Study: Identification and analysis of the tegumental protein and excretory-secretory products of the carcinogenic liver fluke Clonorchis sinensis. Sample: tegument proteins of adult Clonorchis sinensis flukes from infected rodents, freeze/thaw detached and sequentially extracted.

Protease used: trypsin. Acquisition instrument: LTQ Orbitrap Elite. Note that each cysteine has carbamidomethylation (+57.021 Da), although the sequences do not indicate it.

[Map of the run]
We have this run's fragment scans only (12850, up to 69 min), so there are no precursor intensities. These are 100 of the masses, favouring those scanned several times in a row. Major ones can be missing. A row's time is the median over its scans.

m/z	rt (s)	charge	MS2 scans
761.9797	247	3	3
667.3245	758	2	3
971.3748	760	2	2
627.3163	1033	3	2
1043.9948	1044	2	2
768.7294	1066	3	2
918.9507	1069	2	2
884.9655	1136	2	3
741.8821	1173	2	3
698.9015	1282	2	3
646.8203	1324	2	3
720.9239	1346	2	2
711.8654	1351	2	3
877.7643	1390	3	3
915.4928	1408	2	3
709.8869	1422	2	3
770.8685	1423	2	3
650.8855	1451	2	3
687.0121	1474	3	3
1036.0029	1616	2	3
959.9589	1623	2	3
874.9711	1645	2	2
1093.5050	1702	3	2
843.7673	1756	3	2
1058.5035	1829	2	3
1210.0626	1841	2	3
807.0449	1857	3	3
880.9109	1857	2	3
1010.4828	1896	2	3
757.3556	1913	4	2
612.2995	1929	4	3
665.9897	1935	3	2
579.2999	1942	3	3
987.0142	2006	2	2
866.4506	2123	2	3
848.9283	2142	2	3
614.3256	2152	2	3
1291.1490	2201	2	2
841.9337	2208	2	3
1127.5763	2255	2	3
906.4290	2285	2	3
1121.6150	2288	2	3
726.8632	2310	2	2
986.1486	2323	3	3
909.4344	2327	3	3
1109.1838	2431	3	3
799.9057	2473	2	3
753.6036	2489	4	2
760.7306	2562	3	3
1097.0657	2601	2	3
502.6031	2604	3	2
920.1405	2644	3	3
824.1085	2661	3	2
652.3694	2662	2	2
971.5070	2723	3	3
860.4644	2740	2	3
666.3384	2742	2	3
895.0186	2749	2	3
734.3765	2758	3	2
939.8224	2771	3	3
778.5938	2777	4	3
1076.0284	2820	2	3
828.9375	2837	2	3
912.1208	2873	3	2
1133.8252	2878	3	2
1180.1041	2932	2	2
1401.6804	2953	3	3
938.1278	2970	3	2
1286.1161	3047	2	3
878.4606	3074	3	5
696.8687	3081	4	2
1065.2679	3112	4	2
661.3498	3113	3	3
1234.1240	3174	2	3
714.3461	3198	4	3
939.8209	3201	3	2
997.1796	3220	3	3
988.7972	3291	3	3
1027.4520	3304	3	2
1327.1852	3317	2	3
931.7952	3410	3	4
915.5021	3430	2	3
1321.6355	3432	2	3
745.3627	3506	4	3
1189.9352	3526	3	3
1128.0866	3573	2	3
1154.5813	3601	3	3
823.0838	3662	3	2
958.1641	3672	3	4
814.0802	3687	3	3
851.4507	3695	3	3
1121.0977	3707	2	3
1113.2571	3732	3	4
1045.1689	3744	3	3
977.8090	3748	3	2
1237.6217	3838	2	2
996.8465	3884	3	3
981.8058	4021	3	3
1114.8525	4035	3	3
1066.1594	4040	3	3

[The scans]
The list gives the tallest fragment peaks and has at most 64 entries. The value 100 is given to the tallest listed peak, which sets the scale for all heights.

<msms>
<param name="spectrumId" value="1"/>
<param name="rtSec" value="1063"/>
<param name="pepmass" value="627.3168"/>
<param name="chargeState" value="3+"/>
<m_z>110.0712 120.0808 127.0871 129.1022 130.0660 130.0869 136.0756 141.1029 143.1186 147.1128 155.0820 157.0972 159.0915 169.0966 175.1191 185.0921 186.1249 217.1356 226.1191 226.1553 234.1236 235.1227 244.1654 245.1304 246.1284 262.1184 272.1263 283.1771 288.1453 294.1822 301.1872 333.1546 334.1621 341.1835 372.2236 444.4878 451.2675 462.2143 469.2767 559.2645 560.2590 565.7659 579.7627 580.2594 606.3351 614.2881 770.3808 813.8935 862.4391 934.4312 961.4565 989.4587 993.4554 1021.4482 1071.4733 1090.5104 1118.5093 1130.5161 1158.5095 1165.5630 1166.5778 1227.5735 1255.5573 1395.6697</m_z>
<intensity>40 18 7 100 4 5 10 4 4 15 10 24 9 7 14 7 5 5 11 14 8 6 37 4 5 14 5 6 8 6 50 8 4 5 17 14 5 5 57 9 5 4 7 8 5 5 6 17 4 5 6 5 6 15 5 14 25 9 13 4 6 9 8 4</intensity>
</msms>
Best hit: GVPSSMRPFWEHPAGPK (0.99)
Annotated peaks: 147.1128 (y1); 244.1654 (y2); 301.1872 (y3); 372.2236 (y4); 469.2767 (y5); 606.3351 (y6); 770.3808 (y13++); 813.8935 (y14++); 157.0972 (b2); 341.1835 (b4); 130.0869 (y1-NH3); 283.1771 (y3-H2O); 129.1022 (a2); 226.1553 (a3); 127.0871 (int(GP-CO)); 141.1029 (int(PA-CO)); 155.0820 (int(GP)); 169.0966 (int(PA)); 185.0921 (int(PS)); 217.1356 (int(PF-CO)); 226.1191 (int(PAG)); 245.1304 (int(PF)); 272.1263 (int(PSS)); 462.2143 (int(SSMR)); 559.2645 (int(PSSMR)); 110.0712 (imm. H); 120.0808 (imm. F); 159.0915 (imm. W)

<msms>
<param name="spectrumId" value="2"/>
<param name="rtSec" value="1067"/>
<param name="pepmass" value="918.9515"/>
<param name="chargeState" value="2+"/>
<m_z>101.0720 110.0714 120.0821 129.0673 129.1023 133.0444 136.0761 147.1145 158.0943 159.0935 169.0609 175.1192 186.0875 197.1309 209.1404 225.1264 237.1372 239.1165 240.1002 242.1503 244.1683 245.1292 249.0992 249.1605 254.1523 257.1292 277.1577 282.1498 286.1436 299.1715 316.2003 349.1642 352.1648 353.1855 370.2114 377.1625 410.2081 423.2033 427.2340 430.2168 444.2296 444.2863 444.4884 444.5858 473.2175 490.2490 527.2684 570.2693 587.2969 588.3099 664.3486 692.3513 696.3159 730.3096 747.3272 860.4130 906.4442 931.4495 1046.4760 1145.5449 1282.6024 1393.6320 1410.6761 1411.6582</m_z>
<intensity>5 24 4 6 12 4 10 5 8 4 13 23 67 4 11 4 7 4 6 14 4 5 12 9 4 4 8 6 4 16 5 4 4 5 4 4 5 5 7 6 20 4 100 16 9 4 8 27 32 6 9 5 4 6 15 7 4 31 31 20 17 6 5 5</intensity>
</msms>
Best hit: GQLQQHVDAICPPSMR (0.99)
Annotated peaks: 175.1192 (y1); 490.2490 (y4); 587.2969 (y5); 747.3272 (y6); 860.4130 (y7); 931.4495 (y8); 1046.4760 (y9); 1145.5449 (y10); 1282.6024 (y11); 186.0875 (b2); 299.1715 (b3); 427.2340 (b4); 692.3513 (b6); 906.4442 (b8); 473.2175 (y4-NH3); 570.2693 (y5-NH3); 1393.6320 (y12-NH3); 169.0609 (b2-NH3); 410.2081 (b4-NH3); 158.0943 (a2); 664.3486 (a6); 242.1503 (int(QL)); 352.1648 (int(HVD)); 370.2114 (int(QLQ)); 101.0720 (imm. Q); 110.0714 (imm. H); 133.0444 (imm. C(cam))

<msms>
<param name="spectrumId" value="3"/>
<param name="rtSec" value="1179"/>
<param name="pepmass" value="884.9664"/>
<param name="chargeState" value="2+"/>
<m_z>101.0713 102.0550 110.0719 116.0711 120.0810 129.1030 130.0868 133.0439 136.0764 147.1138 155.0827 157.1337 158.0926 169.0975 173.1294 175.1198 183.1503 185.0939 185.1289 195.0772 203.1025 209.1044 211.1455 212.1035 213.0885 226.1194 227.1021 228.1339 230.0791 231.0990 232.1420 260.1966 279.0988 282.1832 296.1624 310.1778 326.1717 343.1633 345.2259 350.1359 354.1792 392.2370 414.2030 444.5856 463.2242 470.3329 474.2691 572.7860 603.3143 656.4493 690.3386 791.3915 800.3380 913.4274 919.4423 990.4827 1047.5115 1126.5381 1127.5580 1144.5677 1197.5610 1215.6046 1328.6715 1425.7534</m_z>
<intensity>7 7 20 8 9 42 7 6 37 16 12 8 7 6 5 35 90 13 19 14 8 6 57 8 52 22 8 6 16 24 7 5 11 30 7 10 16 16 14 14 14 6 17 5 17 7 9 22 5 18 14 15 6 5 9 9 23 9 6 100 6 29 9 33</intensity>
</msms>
Best hit: ETIPIAPGAQTSEELGR (0.99)
Annotated peaks: 175.1198 (y1); 232.1420 (y2); 345.2259 (y3); 474.2691 (y4); 603.3143 (y5); 690.3386 (y6); 791.3915 (y7); 919.4423 (y8); 990.4827 (y9); 1047.5115 (y10); 1144.5677 (y11); 572.7860 (y11++); 1215.6046 (y12); 1328.6715 (y13); 1425.7534 (y14); 231.0990 (b2); 158.0926 (y1-NH3); 213.0885 (b2-H2O); 326.1717 (b3-H2O); 102.0550 (a1); 203.1025 (a2); 155.0827 (int(PG)); 157.1337 (int(IA-CO)); 169.0975 (int(AP)); 183.1503 (int(IP-CO)); 185.1289 (int(IA)); 211.1455 (int(IP)); 226.1194 (int(APG)); 282.1832 (int(PIA)); 354.1792 (int(PGAQ)); 101.0713 (imm. Q)

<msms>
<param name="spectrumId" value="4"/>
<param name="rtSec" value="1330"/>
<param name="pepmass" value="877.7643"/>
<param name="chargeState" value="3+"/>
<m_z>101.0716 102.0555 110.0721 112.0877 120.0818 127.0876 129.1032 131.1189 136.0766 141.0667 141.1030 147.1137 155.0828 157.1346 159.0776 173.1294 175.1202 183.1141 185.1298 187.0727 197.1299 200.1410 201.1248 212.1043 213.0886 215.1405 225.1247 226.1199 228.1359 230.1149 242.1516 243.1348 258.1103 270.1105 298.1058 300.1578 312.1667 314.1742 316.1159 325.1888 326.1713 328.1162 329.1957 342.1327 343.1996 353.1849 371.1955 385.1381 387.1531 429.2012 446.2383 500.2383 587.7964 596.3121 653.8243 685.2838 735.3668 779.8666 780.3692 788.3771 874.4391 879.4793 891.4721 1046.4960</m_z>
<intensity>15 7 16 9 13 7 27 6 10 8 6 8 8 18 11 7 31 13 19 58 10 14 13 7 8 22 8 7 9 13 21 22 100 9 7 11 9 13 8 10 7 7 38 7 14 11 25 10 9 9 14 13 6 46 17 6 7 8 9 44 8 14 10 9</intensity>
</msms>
Best hit: ADALEIQVTDGPDDKGDMFQRPGR (0.90)
Annotated peaks: 175.1202 (y1); 329.1957 (y3); 891.4721 (y7); 446.2383 (y7++); 596.3121 (y10++); 653.8243 (y11++); 788.3771 (y14++); 187.0727 (b2); 258.1103 (b3); 371.1955 (b4); 500.2383 (b5); 312.1667 (y3-NH3); 874.4391 (y7-NH3); 1046.4960 (y9-NH3); 587.7964 (y10-NH3++); 779.8666 (y14-NH3++); 353.1849 (b4-H2O); 159.0776 (a2); 230.1149 (a3); 343.1996 (a4); 127.0876 (int(GP-CO)); 155.0828 (int(GP)); 157.1346 (int(AL-CO)); 173.1294 (int(VT-CO)); 183.1141 (int(VT-H2O)); 185.1298 (int(AL)); 200.1410 (int(QV-CO)); 201.1248 (int(VT)); 213.0886 (int(PD)); 215.1405 (int(LE-CO)); 225.1247 (int(LE-H2O)); 228.1359 (int(QV)); 242.1516 (int(IQ)); 243.1348 (int(LE)); 270.1105 (int(DGP)); 300.1578 (int(DAL)); 314.1742 (int(ALE)); 328.1162 (int(PDD)); 385.1381 (int(DGPD)); 429.2012 (int(DALE)); 101.0716 (imm. Q); 102.0555 (imm. E); 112.0877 (imm. R-NH3); 120.0818 (imm. F); 780.3692 (y14-NH3++ isotope)

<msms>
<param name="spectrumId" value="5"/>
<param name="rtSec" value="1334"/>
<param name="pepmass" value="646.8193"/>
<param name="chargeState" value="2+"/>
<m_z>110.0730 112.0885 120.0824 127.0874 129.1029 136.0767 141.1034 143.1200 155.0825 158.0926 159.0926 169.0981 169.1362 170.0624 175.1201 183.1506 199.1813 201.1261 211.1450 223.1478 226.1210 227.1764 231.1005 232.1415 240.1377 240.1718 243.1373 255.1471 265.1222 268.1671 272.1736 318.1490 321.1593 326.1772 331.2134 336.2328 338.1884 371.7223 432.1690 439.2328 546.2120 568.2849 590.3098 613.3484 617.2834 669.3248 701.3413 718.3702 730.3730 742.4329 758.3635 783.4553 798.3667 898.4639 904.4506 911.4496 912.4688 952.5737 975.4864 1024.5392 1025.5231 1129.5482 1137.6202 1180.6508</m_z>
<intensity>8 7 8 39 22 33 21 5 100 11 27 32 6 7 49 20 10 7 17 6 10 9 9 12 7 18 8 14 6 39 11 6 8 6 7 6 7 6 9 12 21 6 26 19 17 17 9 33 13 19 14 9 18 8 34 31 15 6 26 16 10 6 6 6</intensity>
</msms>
Best hit: YGPAWQCVVGR (0.99)
Annotated peaks: 175.1201 (y1); 232.1415 (y2); 331.2134 (y3); 590.3098 (y5); 718.3702 (y6); 904.4506 (y7); 975.4864 (y8); 318.1490 (b3); 158.0926 (y1-NH3); 701.3413 (y6-NH3); 226.1210 (int(GPA)); 546.2120 (int(AWQC)); 112.0885 (imm. R-NH3); 136.0767 (imm. Y); 159.0926 (imm. W)
Further peaks fit a co-eluting peptide: GPLLLETETYR/2 at m/z 646.35, with 155.0825 (b2); 268.1671 (b3); 439.2328 (y3); 669.3248 (y5); 798.3667 (y6); 911.4496 (y7); 1024.5392 (y8); 1137.6202 (y9)

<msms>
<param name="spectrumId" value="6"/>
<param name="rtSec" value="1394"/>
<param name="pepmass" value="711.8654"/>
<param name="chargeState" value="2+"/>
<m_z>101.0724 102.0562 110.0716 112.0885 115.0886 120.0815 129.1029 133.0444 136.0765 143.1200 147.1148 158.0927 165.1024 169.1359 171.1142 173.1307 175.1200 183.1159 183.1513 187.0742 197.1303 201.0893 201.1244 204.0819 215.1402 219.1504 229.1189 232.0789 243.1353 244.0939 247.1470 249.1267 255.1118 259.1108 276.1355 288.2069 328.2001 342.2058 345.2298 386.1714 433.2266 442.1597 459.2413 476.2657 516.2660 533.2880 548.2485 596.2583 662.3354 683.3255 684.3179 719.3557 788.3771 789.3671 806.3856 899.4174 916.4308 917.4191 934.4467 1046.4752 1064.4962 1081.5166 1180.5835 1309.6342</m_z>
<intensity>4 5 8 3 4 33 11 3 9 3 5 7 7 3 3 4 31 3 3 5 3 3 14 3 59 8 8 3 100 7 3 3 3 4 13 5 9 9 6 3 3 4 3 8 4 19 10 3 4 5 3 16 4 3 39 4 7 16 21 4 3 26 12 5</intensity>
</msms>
Best hit: IEVFQSGEGMGIR (0.99)
Annotated peaks: 175.1200 (y1); 288.2069 (y2); 345.2298 (y3); 476.2657 (y4); 533.2880 (y5); 662.3354 (y6); 719.3557 (y7); 806.3856 (y8); 934.4467 (y9); 1081.5166 (y10); 1180.5835 (y11); 1309.6342 (y12); 243.1353 (b2); 342.2058 (b3); 158.0927 (y1-NH3); 328.2001 (y3-NH3); 459.2413 (y4-NH3); 516.2660 (y5-NH3); 788.3771 (y8-H2O); 789.3671 (y8-NH3); 916.4308 (y9-H2O); 917.4191 (y9-NH3); 1064.4962 (y10-NH3); 215.1402 (a2); 143.1200 (int(GI-CO)); 171.1142 (int(GI)); 187.0742 (int(GE)); 201.1244 (int(EV-CO)); 219.1504 (int(VF-CO)); 229.1189 (int(EV)); 244.0939 (int(GEG)); 247.1470 (int(VF)); 276.1355 (int(FQ)); 101.0724 (imm. Q); 102.0562 (imm. E); 112.0885 (imm. R-NH3); 120.0815 (imm. F)

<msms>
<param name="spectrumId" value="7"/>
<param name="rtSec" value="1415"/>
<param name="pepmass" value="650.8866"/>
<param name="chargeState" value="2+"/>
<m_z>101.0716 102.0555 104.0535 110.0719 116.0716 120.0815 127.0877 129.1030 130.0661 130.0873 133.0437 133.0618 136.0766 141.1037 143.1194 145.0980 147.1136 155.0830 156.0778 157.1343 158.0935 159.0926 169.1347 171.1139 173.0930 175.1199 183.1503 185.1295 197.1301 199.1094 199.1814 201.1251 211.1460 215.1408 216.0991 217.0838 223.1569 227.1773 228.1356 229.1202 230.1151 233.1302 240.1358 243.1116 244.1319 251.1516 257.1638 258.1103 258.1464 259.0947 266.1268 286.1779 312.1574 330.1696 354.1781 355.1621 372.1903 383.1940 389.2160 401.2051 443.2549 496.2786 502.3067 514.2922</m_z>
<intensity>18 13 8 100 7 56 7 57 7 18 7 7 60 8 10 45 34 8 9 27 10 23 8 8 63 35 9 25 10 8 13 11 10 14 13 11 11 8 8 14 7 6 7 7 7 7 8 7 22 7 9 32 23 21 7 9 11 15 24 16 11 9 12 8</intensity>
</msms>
Best hit: TAIAIDTIINQK (0.90)
Annotated peaks: 147.1136 (y1); 389.2160 (y3); 173.0930 (b2); 286.1779 (b3); 129.1030 (y1-H2O); 130.0873 (y1-NH3); 257.1638 (y2-H2O); 258.1464 (y2-NH3); 372.1903 (y3-NH3); 155.0830 (b2-H2O); 145.0980 (a2); 312.1574 (int(IDT-H2O)); 330.1696 (int(IDT)); 401.2051 (int(AIDT)); 443.2549 (int(IDTI)); 101.0716 (imm. Q)

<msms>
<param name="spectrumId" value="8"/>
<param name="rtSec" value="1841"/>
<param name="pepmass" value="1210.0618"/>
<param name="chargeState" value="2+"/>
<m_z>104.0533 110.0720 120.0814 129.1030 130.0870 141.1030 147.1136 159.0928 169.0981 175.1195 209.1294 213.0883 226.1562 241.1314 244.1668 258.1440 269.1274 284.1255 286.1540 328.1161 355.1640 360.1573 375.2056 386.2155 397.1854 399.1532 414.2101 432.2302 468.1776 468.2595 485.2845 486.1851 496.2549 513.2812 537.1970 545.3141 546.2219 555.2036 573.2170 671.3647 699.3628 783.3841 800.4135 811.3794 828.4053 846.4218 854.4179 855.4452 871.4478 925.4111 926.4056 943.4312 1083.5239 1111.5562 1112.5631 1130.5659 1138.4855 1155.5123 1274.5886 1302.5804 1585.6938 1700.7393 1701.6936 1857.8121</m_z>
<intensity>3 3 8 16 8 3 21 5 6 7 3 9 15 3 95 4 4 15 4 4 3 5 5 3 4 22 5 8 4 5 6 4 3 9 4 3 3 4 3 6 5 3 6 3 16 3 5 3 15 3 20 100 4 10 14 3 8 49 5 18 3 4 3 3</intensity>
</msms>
Best hit: REGAVWEDPDFPADDSSIGMPK (0.99)
Annotated peaks: 147.1136 (y1); 244.1668 (y2); 375.2056 (y3); 432.2302 (y4); 545.3141 (y5); 286.1540 (b2); 414.2101 (b4); 513.2812 (b5); 699.3628 (b6); 828.4053 (b7); 943.4312 (b8); 1155.5123 (b10); 1302.5804 (b11); 1585.6938 (b14); 1700.7393 (b15); 129.1030 (y1-H2O); 130.0870 (y1-NH3); 226.1562 (y2-H2O); 269.1274 (b2-NH3); 397.1854 (b4-NH3); 496.2549 (b5-NH3); 811.3794 (b7-NH3); 926.4056 (b8-NH3); 1138.4855 (b10-NH3); 386.2155 (a4); 485.2845 (a5); 671.3647 (a6); 800.4135 (a7); 1274.5886 (a11); 141.1030 (int(PA-CO)); 169.0981 (int(PA)); 213.0883 (int(DP)); 258.1440 (int(SIG)); 284.1255 (int(PAD)); 328.1161 (int(DPD)); 360.1573 (int(PDF)); 399.1532 (int(PADD)); 486.1851 (int(PADDS)); 573.2170 (int(PADDSS)); 104.0533 (imm. M); 120.0814 (imm. F); 159.0928 (imm. W)

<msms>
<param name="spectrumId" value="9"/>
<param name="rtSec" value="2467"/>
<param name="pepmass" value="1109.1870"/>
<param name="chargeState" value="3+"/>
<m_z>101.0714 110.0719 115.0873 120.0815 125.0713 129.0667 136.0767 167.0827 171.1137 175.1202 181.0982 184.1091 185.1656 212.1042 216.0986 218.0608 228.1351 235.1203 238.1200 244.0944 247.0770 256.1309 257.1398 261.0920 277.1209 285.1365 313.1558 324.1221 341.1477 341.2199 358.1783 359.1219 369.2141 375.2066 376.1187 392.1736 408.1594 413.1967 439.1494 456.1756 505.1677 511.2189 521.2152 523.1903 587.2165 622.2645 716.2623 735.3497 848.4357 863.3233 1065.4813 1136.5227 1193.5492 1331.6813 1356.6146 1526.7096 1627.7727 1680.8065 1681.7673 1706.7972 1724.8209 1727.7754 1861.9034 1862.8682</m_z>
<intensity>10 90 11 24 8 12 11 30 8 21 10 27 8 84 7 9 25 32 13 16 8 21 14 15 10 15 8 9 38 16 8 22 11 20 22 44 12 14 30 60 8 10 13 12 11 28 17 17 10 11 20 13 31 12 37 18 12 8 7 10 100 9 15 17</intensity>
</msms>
Best hit: AGVPNEDMEFVQFHPTGIYGAGCLITEGCR (0.99)
Annotated peaks: 175.1202 (y1); 392.1736 (y3); 521.2152 (y4); 622.2645 (y5); 735.3497 (y6); 848.4357 (y7); 1065.4813 (y9); 1136.5227 (y10); 1193.5492 (y11); 1356.6146 (y12); 1526.7096 (y14); 1627.7727 (y15); 1724.8209 (y16); 129.0667 (b2); 228.1351 (b3); 1706.7972 (y16-H2O); 101.0714 (a2); 171.1137 (int(GI)); 184.1091 (int(PN-CO)); 212.1042 (int(PN)); 216.0986 (int(NE-CO)); 218.0608 (int(GC)); 235.1203 (int(HP)); 238.1200 (int(PTG-H2O)); 244.0944 (int(NE)); 247.0770 (int(DM)); 256.1309 (int(PTG)); 257.1398 (int(FH-CO)); 261.0920 (int(ME)); 277.1209 (int(EF)); 285.1365 (int(FH)); 341.1477 (int(PNE)); 359.1219 (int(NED)); 369.2141 (int(PTGI)); 375.2066 (int(FVQ)); 376.1187 (int(EDM)); 408.1594 (int(MEF)); 413.1967 (int(QFH)); 456.1756 (int(PNED)); 523.1903 (int(DMEF)); 587.2165 (int(PNEDM)); 716.2623 (int(PNEDME)); 110.0719 (imm. H); 120.0815 (imm. F); 136.0767 (imm. Y)

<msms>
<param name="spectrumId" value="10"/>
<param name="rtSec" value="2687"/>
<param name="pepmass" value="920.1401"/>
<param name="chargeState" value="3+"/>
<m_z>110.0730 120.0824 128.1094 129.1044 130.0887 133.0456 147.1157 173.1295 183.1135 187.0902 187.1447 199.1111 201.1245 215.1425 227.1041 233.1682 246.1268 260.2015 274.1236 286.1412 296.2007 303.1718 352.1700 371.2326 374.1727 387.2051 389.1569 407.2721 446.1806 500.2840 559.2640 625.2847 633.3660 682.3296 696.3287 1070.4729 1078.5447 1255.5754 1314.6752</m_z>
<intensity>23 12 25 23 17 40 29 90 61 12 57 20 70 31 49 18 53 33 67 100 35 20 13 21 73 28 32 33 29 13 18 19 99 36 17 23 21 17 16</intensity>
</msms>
Best hit: VTLGDLCLLACLDHVDKSDPEFLK (0.90)
Annotated peaks: 147.1157 (y1); 260.2015 (y2); 407.2721 (y3); 633.3660 (y5); 1078.5447 (y9); 1314.6752 (y11); 201.1245 (b2); 371.2326 (b4); 129.1044 (y1-H2O); 130.0887 (y1-NH3); 183.1135 (b2-H2O); 296.2007 (b3-H2O); 173.1295 (a2); 187.1447 (int(TL-CO)); 199.1111 (int(PE-CO)); 215.1425 (int(TL)); 227.1041 (int(PE)); 274.1236 (int(LC)); 286.1412 (int(LGD)); 374.1727 (int(PEF)); 110.0730 (imm. H); 120.0824 (imm. F); 133.0456 (imm. C(cam))

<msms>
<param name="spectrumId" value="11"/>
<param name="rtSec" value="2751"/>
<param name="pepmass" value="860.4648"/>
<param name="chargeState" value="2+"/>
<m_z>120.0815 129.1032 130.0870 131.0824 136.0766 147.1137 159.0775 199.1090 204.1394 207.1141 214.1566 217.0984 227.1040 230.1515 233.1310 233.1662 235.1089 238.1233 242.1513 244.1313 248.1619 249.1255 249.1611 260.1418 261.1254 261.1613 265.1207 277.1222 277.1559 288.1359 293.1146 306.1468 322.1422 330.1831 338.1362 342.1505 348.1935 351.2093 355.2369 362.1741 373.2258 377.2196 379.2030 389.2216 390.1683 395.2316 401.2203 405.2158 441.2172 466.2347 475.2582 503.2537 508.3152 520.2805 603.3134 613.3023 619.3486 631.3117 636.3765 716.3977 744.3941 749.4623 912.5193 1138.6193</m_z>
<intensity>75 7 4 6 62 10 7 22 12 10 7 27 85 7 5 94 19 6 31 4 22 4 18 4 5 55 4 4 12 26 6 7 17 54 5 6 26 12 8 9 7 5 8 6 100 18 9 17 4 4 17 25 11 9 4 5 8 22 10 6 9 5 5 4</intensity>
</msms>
Best hit: LFSAYPEYIQLFTK (0.99)
Annotated peaks: 147.1137 (y1); 248.1619 (y2); 395.2316 (y3); 508.3152 (y4); 636.3765 (y5); 749.4623 (y6); 912.5193 (y7); 1138.6193 (y9); 261.1613 (b2); 348.1935 (b3); 129.1032 (y1-H2O); 130.0870 (y1-NH3); 230.1515 (y2-H2O); 377.2196 (y3-H2O); 619.3486 (y5-NH3); 330.1831 (b3-H2O); 401.2203 (b4-H2O); 233.1662 (a2); 131.0824 (int(SA-CO)); 159.0775 (int(SA)); 199.1090 (int(PE-CO)); 207.1141 (int(FS-CO)); 214.1566 (int(IQ-CO)); 217.0984 (int(FS-H2O)); 227.1040 (int(PE)); 233.1310 (int(YP-CO)); 235.1089 (int(FS)); 242.1513 (int(IQ)); 249.1255 (int(FT)); 249.1611 (int(YI-CO)); 261.1254 (int(YP)); 265.1207 (int(EY-CO)); 277.1559 (int(YI)); 288.1359 (int(FSA-H2O)); 293.1146 (int(EY)); 306.1468 (int(FSA)); 322.1422 (int(SAY)); 355.2369 (int(IQL)); 389.2216 (int(QLF)); 390.1683 (int(YPE)); 405.2158 (int(YIQ)); 503.2537 (int(PEYI)); 631.3117 (int(PEYIQ)); 744.3941 (int(PEYIQL)); 120.0815 (imm. F); 136.0766 (imm. Y)

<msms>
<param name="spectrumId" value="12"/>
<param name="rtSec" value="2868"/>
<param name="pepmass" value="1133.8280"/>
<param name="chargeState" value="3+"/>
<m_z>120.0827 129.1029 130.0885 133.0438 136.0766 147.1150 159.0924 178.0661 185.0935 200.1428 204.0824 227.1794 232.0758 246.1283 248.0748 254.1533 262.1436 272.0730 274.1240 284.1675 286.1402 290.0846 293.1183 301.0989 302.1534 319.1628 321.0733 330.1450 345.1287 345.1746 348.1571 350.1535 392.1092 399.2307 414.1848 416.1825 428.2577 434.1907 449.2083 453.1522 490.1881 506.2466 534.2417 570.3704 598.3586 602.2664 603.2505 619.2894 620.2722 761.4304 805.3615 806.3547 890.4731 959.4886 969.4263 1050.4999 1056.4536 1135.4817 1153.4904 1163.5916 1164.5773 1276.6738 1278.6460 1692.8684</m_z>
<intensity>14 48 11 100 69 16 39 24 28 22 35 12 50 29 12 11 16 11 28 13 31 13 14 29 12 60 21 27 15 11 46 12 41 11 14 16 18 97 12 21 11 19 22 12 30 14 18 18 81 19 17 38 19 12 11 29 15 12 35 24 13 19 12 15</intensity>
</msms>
Best hit: AKLDGLYECILCACCATSCPSYWWN(+0.98)GDK (0.99)
Annotated peaks: 147.1150 (y1); 262.1436 (y2); 319.1628 (y3); 434.1907 (y4); 620.2722 (y5); 806.3547 (y6); 969.4263 (y7); 1056.4536 (y8); 1153.4904 (y9); 200.1428 (b2); 428.2577 (b4); 598.3586 (b6); 761.4304 (b7); 890.4731 (b8); 1050.4999 (b9); 1163.5916 (b10); 1276.6738 (b11); 129.1029 (y1-H2O); 130.0885 (y1-NH3); 416.1825 (y4-H2O); 602.2664 (y5-H2O); 603.2505 (y5-NH3); 1135.4817 (y9-H2O); 570.3704 (a6); 185.0935 (int(PS)); 204.0824 (int(CA-CO)); 227.1794 (int(IL)); 232.0758 (int(CA)); 246.1283 (int(CI-CO)); 248.0748 (int(SC)); 272.0730 (int(EC-H2O)); 274.1240 (int(CI)); 286.1402 (int(LDG)); 290.0846 (int(EC)); 293.1183 (int(YE)); 321.0733 (int(CC)); 345.1287 (int(SCP)); 348.1571 (int(PSY)); 350.1535 (int(YW)); 392.1092 (int(CAC)); 399.2307 (int(LDGL)); 449.2083 (int(DGLY)); 453.1522 (int(YEC)); 534.2417 (int(PSYW)); 133.0438 (imm. C(cam)); 136.0766 (imm. Y); 159.0924 (imm. W)

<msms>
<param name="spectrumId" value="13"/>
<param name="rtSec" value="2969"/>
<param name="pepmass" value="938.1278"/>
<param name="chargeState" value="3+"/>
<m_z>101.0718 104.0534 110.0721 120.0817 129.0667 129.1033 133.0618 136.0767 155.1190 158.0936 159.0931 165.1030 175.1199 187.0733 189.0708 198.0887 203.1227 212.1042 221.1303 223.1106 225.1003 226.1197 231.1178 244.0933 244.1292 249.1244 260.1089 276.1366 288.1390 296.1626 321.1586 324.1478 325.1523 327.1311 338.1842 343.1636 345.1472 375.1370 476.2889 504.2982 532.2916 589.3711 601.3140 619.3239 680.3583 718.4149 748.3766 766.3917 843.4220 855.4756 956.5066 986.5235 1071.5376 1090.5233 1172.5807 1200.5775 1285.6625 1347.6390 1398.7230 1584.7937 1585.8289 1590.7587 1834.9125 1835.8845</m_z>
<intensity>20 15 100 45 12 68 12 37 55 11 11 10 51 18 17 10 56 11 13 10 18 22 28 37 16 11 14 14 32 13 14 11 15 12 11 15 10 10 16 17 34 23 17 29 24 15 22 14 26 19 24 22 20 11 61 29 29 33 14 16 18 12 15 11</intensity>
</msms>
Best hit: VMGADQTFQSYGELLGEMHEISTLR (0.99)
Annotated peaks: 175.1199 (y1); 476.2889 (y4); 589.3711 (y5); 718.4149 (y6); 855.4756 (y7); 986.5235 (y8); 1172.5807 (y10); 1285.6625 (y11); 1834.9125 (y16); 231.1178 (b2); 288.1390 (b3); 158.0936 (y1-NH3); 203.1227 (a2); 129.0667 (int(GA)); 187.0733 (int(AD)); 189.0708 (int(MG)); 221.1303 (int(TF-CO)); 244.0933 (int(DQ)); 249.1244 (int(TF)); 260.1089 (int(MGA)); 276.1366 (int(FQ)); 375.1370 (int(MGAD)); 101.0718 (imm. Q); 104.0534 (imm. M); 110.0721 (imm. H); 120.0817 (imm. F); 136.0767 (imm. Y)

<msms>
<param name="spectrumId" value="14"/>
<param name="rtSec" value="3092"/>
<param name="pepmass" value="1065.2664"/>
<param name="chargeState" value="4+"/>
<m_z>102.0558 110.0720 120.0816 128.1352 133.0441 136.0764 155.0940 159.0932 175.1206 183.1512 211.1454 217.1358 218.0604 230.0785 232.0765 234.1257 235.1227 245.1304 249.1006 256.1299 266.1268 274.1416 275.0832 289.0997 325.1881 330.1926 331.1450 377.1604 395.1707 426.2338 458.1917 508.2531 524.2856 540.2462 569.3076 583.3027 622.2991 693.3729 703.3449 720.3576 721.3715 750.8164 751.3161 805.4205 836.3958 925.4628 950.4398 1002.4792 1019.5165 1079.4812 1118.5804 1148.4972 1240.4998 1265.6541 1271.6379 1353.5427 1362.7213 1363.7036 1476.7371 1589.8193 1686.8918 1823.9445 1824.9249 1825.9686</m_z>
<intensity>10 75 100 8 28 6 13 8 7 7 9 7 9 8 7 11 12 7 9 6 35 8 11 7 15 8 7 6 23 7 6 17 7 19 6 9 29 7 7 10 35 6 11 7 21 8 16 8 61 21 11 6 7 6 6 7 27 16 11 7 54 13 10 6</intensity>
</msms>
Best hit: HQELNVDNECNFFACGISSVIHPLNPFVPTTHFNFR (0.99)
Annotated peaks: 175.1206 (y1); 583.3027 (y4); 720.3576 (y5); 1019.5165 (y8); 1118.5804 (y9); 1265.6541 (y10); 1362.7213 (y11); 1476.7371 (y12); 1589.8193 (y13); 1686.8918 (y14); 1823.9445 (y15); 266.1268 (b2); 395.1707 (b3); 508.2531 (b4); 622.2991 (b5); 721.3715 (b6); 836.3958 (b7); 950.4398 (b8); 1079.4812 (b9); 540.2462 (b9++); 1353.5427 (b11); 750.8164 (b12++); 1002.4792 (y8-NH3); 249.1006 (b2-NH3); 377.1604 (b3-H2O); 693.3729 (a6); 183.1512 (int(PL-CO)); 211.1454 (int(PL)); 217.1358 (int(PF-CO)); 218.0604 (int(CG)); 230.0785 (int(DN)); 232.0765 (int(AC)); 235.1227 (int(HP)); 245.1304 (int(PF)); 256.1299 (int(SSV-H2O)); 274.1416 (int(SSV)); 275.0832 (int(CN)); 289.0997 (int(ACG)); 325.1881 (int(PLN)); 331.1450 (int(CGI)); 458.1917 (int(VDNE)); 102.0558 (imm. E); 110.0720 (imm. H); 120.0816 (imm. F); 133.0441 (imm. C(cam)); 751.3161 (b12++ isotope)

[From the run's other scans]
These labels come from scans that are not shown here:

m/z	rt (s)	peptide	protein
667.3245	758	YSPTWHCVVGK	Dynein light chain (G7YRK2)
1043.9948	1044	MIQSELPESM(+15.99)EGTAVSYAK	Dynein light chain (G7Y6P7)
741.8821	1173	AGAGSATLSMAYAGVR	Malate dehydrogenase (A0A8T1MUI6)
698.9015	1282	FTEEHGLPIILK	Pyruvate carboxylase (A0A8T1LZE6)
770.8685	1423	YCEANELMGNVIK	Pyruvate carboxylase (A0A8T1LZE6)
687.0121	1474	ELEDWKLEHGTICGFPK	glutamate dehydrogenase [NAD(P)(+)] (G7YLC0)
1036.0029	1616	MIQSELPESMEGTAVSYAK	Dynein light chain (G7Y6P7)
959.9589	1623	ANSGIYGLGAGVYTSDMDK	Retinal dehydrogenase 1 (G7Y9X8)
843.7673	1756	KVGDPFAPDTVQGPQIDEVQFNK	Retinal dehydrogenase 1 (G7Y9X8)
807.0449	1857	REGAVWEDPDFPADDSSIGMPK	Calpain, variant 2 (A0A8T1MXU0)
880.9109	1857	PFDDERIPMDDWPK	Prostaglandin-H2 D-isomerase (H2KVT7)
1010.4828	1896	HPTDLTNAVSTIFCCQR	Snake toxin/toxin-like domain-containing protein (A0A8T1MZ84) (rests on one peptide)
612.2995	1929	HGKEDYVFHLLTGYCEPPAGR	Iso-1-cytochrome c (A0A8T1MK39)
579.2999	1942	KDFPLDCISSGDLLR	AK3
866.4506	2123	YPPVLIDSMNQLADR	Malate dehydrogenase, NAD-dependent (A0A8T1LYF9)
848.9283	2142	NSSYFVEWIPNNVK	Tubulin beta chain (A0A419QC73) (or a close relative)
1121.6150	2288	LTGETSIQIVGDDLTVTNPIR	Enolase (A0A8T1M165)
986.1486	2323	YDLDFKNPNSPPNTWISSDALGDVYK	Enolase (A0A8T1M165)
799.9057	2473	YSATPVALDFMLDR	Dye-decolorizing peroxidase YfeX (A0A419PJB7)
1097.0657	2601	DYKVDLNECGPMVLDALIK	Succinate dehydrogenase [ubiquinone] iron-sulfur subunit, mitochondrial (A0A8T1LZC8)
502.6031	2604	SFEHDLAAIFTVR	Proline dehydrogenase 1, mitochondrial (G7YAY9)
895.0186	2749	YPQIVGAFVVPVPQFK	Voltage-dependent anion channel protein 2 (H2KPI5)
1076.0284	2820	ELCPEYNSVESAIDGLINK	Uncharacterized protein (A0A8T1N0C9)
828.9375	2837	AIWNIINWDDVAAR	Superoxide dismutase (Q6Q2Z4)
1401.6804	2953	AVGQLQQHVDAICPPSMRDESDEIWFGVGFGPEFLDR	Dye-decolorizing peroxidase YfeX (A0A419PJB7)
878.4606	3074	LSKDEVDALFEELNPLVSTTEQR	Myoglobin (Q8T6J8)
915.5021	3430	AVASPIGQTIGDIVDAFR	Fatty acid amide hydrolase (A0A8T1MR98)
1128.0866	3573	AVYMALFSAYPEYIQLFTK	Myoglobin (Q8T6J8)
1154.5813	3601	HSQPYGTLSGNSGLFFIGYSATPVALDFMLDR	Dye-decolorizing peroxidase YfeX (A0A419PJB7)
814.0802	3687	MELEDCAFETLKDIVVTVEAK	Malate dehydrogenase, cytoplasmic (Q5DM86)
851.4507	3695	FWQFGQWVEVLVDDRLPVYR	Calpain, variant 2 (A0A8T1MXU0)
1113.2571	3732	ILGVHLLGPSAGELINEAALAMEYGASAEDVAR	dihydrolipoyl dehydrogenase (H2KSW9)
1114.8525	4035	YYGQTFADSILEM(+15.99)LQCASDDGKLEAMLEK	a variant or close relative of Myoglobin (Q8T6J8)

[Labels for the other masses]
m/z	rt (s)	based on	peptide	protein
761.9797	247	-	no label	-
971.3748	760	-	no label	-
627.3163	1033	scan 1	GVPSSMRPFWEHPAGPK	Mitochondrial pyruvate carrier (A0A8T1ML74)
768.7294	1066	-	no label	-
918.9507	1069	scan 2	GQLQQHVDAICPPSMR	Dye-decolorizing peroxidase YfeX (A0A419PJB7)
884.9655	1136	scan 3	ETIPIAPGAQTSEELGR	Tegument antigen (A0A8T1MHH7)
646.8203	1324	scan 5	YGPAWQCVVGR	Dynein light chain (A0A3R7GD73)
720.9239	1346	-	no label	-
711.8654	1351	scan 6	IEVFQSGEGMGIR	Pyruvate carboxylase (A0A8T1LZE6)
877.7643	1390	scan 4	ADALEIQVTDGPDDKGDMFQRPGR	Iso-1-cytochrome c (A0A8T1MK39)
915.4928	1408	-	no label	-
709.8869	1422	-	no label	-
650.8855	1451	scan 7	TAIAIDTIINQK	ATP synthase subunit alpha, mitochondrial (A0A3R7C7M8)
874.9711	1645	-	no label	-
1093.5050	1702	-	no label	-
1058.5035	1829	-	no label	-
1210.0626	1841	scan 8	REGAVWEDPDFPADDSSIGMPK	Calpain, variant 2 (A0A8T1MXU0)
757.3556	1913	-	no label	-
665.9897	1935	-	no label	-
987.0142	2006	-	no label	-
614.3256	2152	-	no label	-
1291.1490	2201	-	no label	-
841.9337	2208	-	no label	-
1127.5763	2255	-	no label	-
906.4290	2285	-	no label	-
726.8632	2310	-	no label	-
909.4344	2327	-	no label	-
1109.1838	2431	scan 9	AGVPNEDMEFVQFHPTGIYGAGCLITEGCR	Succinate dehydrogenase flavoprotein subunit 1 SDH1 (A0A8T1MTS0)
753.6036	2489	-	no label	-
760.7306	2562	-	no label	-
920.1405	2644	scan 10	VTLGDLCLLACLDHVDKSDPEFLK	Prostaglandin-H2 D-isomerase (H2KVT7)
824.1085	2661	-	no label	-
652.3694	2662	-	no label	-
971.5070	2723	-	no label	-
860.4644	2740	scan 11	LFSAYPEYIQLFTK	Myoglobin (Q8T6J8)
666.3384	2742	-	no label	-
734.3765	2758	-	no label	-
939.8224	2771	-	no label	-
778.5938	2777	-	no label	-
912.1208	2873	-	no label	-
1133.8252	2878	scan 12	AKLDGLYECILCACCATSCPSYWWN(+0.98)GDK	succinate dehydrogenase (G7YJX9)
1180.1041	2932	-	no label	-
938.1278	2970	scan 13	VMGADQTFQSYGELLGEMHEISTLR	Leucine aminopeptidase 1 (C6FWG9)
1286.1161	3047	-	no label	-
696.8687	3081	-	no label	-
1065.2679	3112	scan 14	HQELNVDNECNFFACGISSVIHPLNPFVPTTHFNFR	coproporphyrinogen oxidase (A0A8T1MJZ3)
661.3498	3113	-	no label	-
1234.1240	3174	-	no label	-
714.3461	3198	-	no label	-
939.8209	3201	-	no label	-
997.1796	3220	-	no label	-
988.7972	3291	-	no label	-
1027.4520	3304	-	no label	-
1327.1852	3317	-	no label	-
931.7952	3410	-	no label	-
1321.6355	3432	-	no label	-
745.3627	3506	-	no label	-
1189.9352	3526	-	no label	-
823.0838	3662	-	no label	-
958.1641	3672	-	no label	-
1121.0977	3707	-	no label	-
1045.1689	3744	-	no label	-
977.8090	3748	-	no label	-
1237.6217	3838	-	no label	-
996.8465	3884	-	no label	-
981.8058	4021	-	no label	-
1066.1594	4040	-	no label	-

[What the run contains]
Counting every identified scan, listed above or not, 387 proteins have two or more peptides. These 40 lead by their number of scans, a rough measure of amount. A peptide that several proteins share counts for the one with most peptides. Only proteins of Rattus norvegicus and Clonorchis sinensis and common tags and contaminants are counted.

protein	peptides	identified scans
Myoglobin (CSKR_112293, Q8T6J8)	46	142
Dye-decolorizing peroxidase YfeX (CSKR_106515, A0A419PJB7)	53	125
Pyruvate carboxylase (CSKR_100146, A0A8T1LZE6)	65	108
Prostaglandin-H2 D-isomerase (CLF_113114, H2KVT7)	35	77
Voltage-dependent anion channel protein 2 (CLF_102045, H2KPI5)	23	72
Fatty acid-binding protein type 3 (CSKR_203997, A0A8T1MT34)	15	72
Myoferlin (CSKR_201251, A0A8T1MNR8)	47	67
Succinate dehydrogenase flavoprotein subunit 1 SDH1 (CSKR_112810, A0A8T1MTS0)	43	66
Retinal dehydrogenase 1 (CLF_103565, G7Y9X8)	36	60
Dynein light chain (CLF_108369, G7YRK2)	20	54
glutathione transferase (CSKR_111935, Q25595)	20	53
glutamate dehydrogenase [NAD(P)(+)] (CLF_110991, G7YLC0)	33	52
Calpain, variant 2 (CSKR_111156, A0A8T1MXU0)	31	52
Actin-1 (CSKR_110907, A0A419PSM3)	20	45
ATP synthase subunit beta (CSKR_107118, A0A8T1MTZ3)	33	40
phosphoenolpyruvate carboxykinase (GTP) (CLF_103490, H2KQ97)	27	38
Mitochondrial-processing peptidase subunit beta (CLF_101625, G7Y663)	28	37
Cytochrome b-c1 complex subunit 2 mitochondrial (CLF_102609, G7Y880)	26	37
Enolase (CSKR_100503, A0A8T1M165)	19	36
Annexin A7 (CLF_102249, H2KPM6)	19	36
Cystathionine beta-synthase (CSKR_113696, A0A8T1MXP9)	22	33
Fructose-bisphosphate aldolase (CSKR_113606, A0A8T1MDJ1)	17	33
Glyceraldehyde-3-phosphate dehydrogenase (CSKR_101937, A0A8T1MGG4)	19	29
Leucyl aminopeptidase yscIV (CSKR_103728, A0A8T1M8L8)	20	28
Malate dehydrogenase (CSKR_103326, A0A8T1MUI6)	20	28
Uncharacterized protein (CLF_104621, G7YNX5)	10	26
Propionyl-CoA carboxylase alpha chain (CLF_112356, G7YW97)	19	25
NADH-cytochrome b5 reductase (CSKR_112077, A0A8T1MRI7)	15	25
Desmoplakin SH3 domain-containing protein (CLF_110325, G7YKJ4)	20	24
ADP/ATP translocase (CSKR_114088, A0A419PXQ8)	17	24
GTP:AMP phosphotransferase, mitochondrial (AK3, Q564A6)	17	24
Cystein protease (Q9NJW0)	18	22
Malate dehydrogenase, NAD-dependent (CSKR_113444, A0A8T1LYF9)	16	22
Cystathionine gamma-lyase (CSKR_101598, A0A8T1M4K3)	15	22
Tubulin beta chain (CSKR_101807, A0A419QC73)	17	21
glutathione transferase (CSKR_110693, A0A8T1LZY7)	13	21
Branched-chain-amino-acid aminotransferase (CSKR_103937, A0A8T1MR01)	12	21
fumarate hydratase (CLF_101230, H2KP23)	15	20
Iso-1-cytochrome c (CSKR_100245, A0A8T1MK39)	8	20
Dynein light chain (CSKR_102064, A0A8T1MYU2)	8	20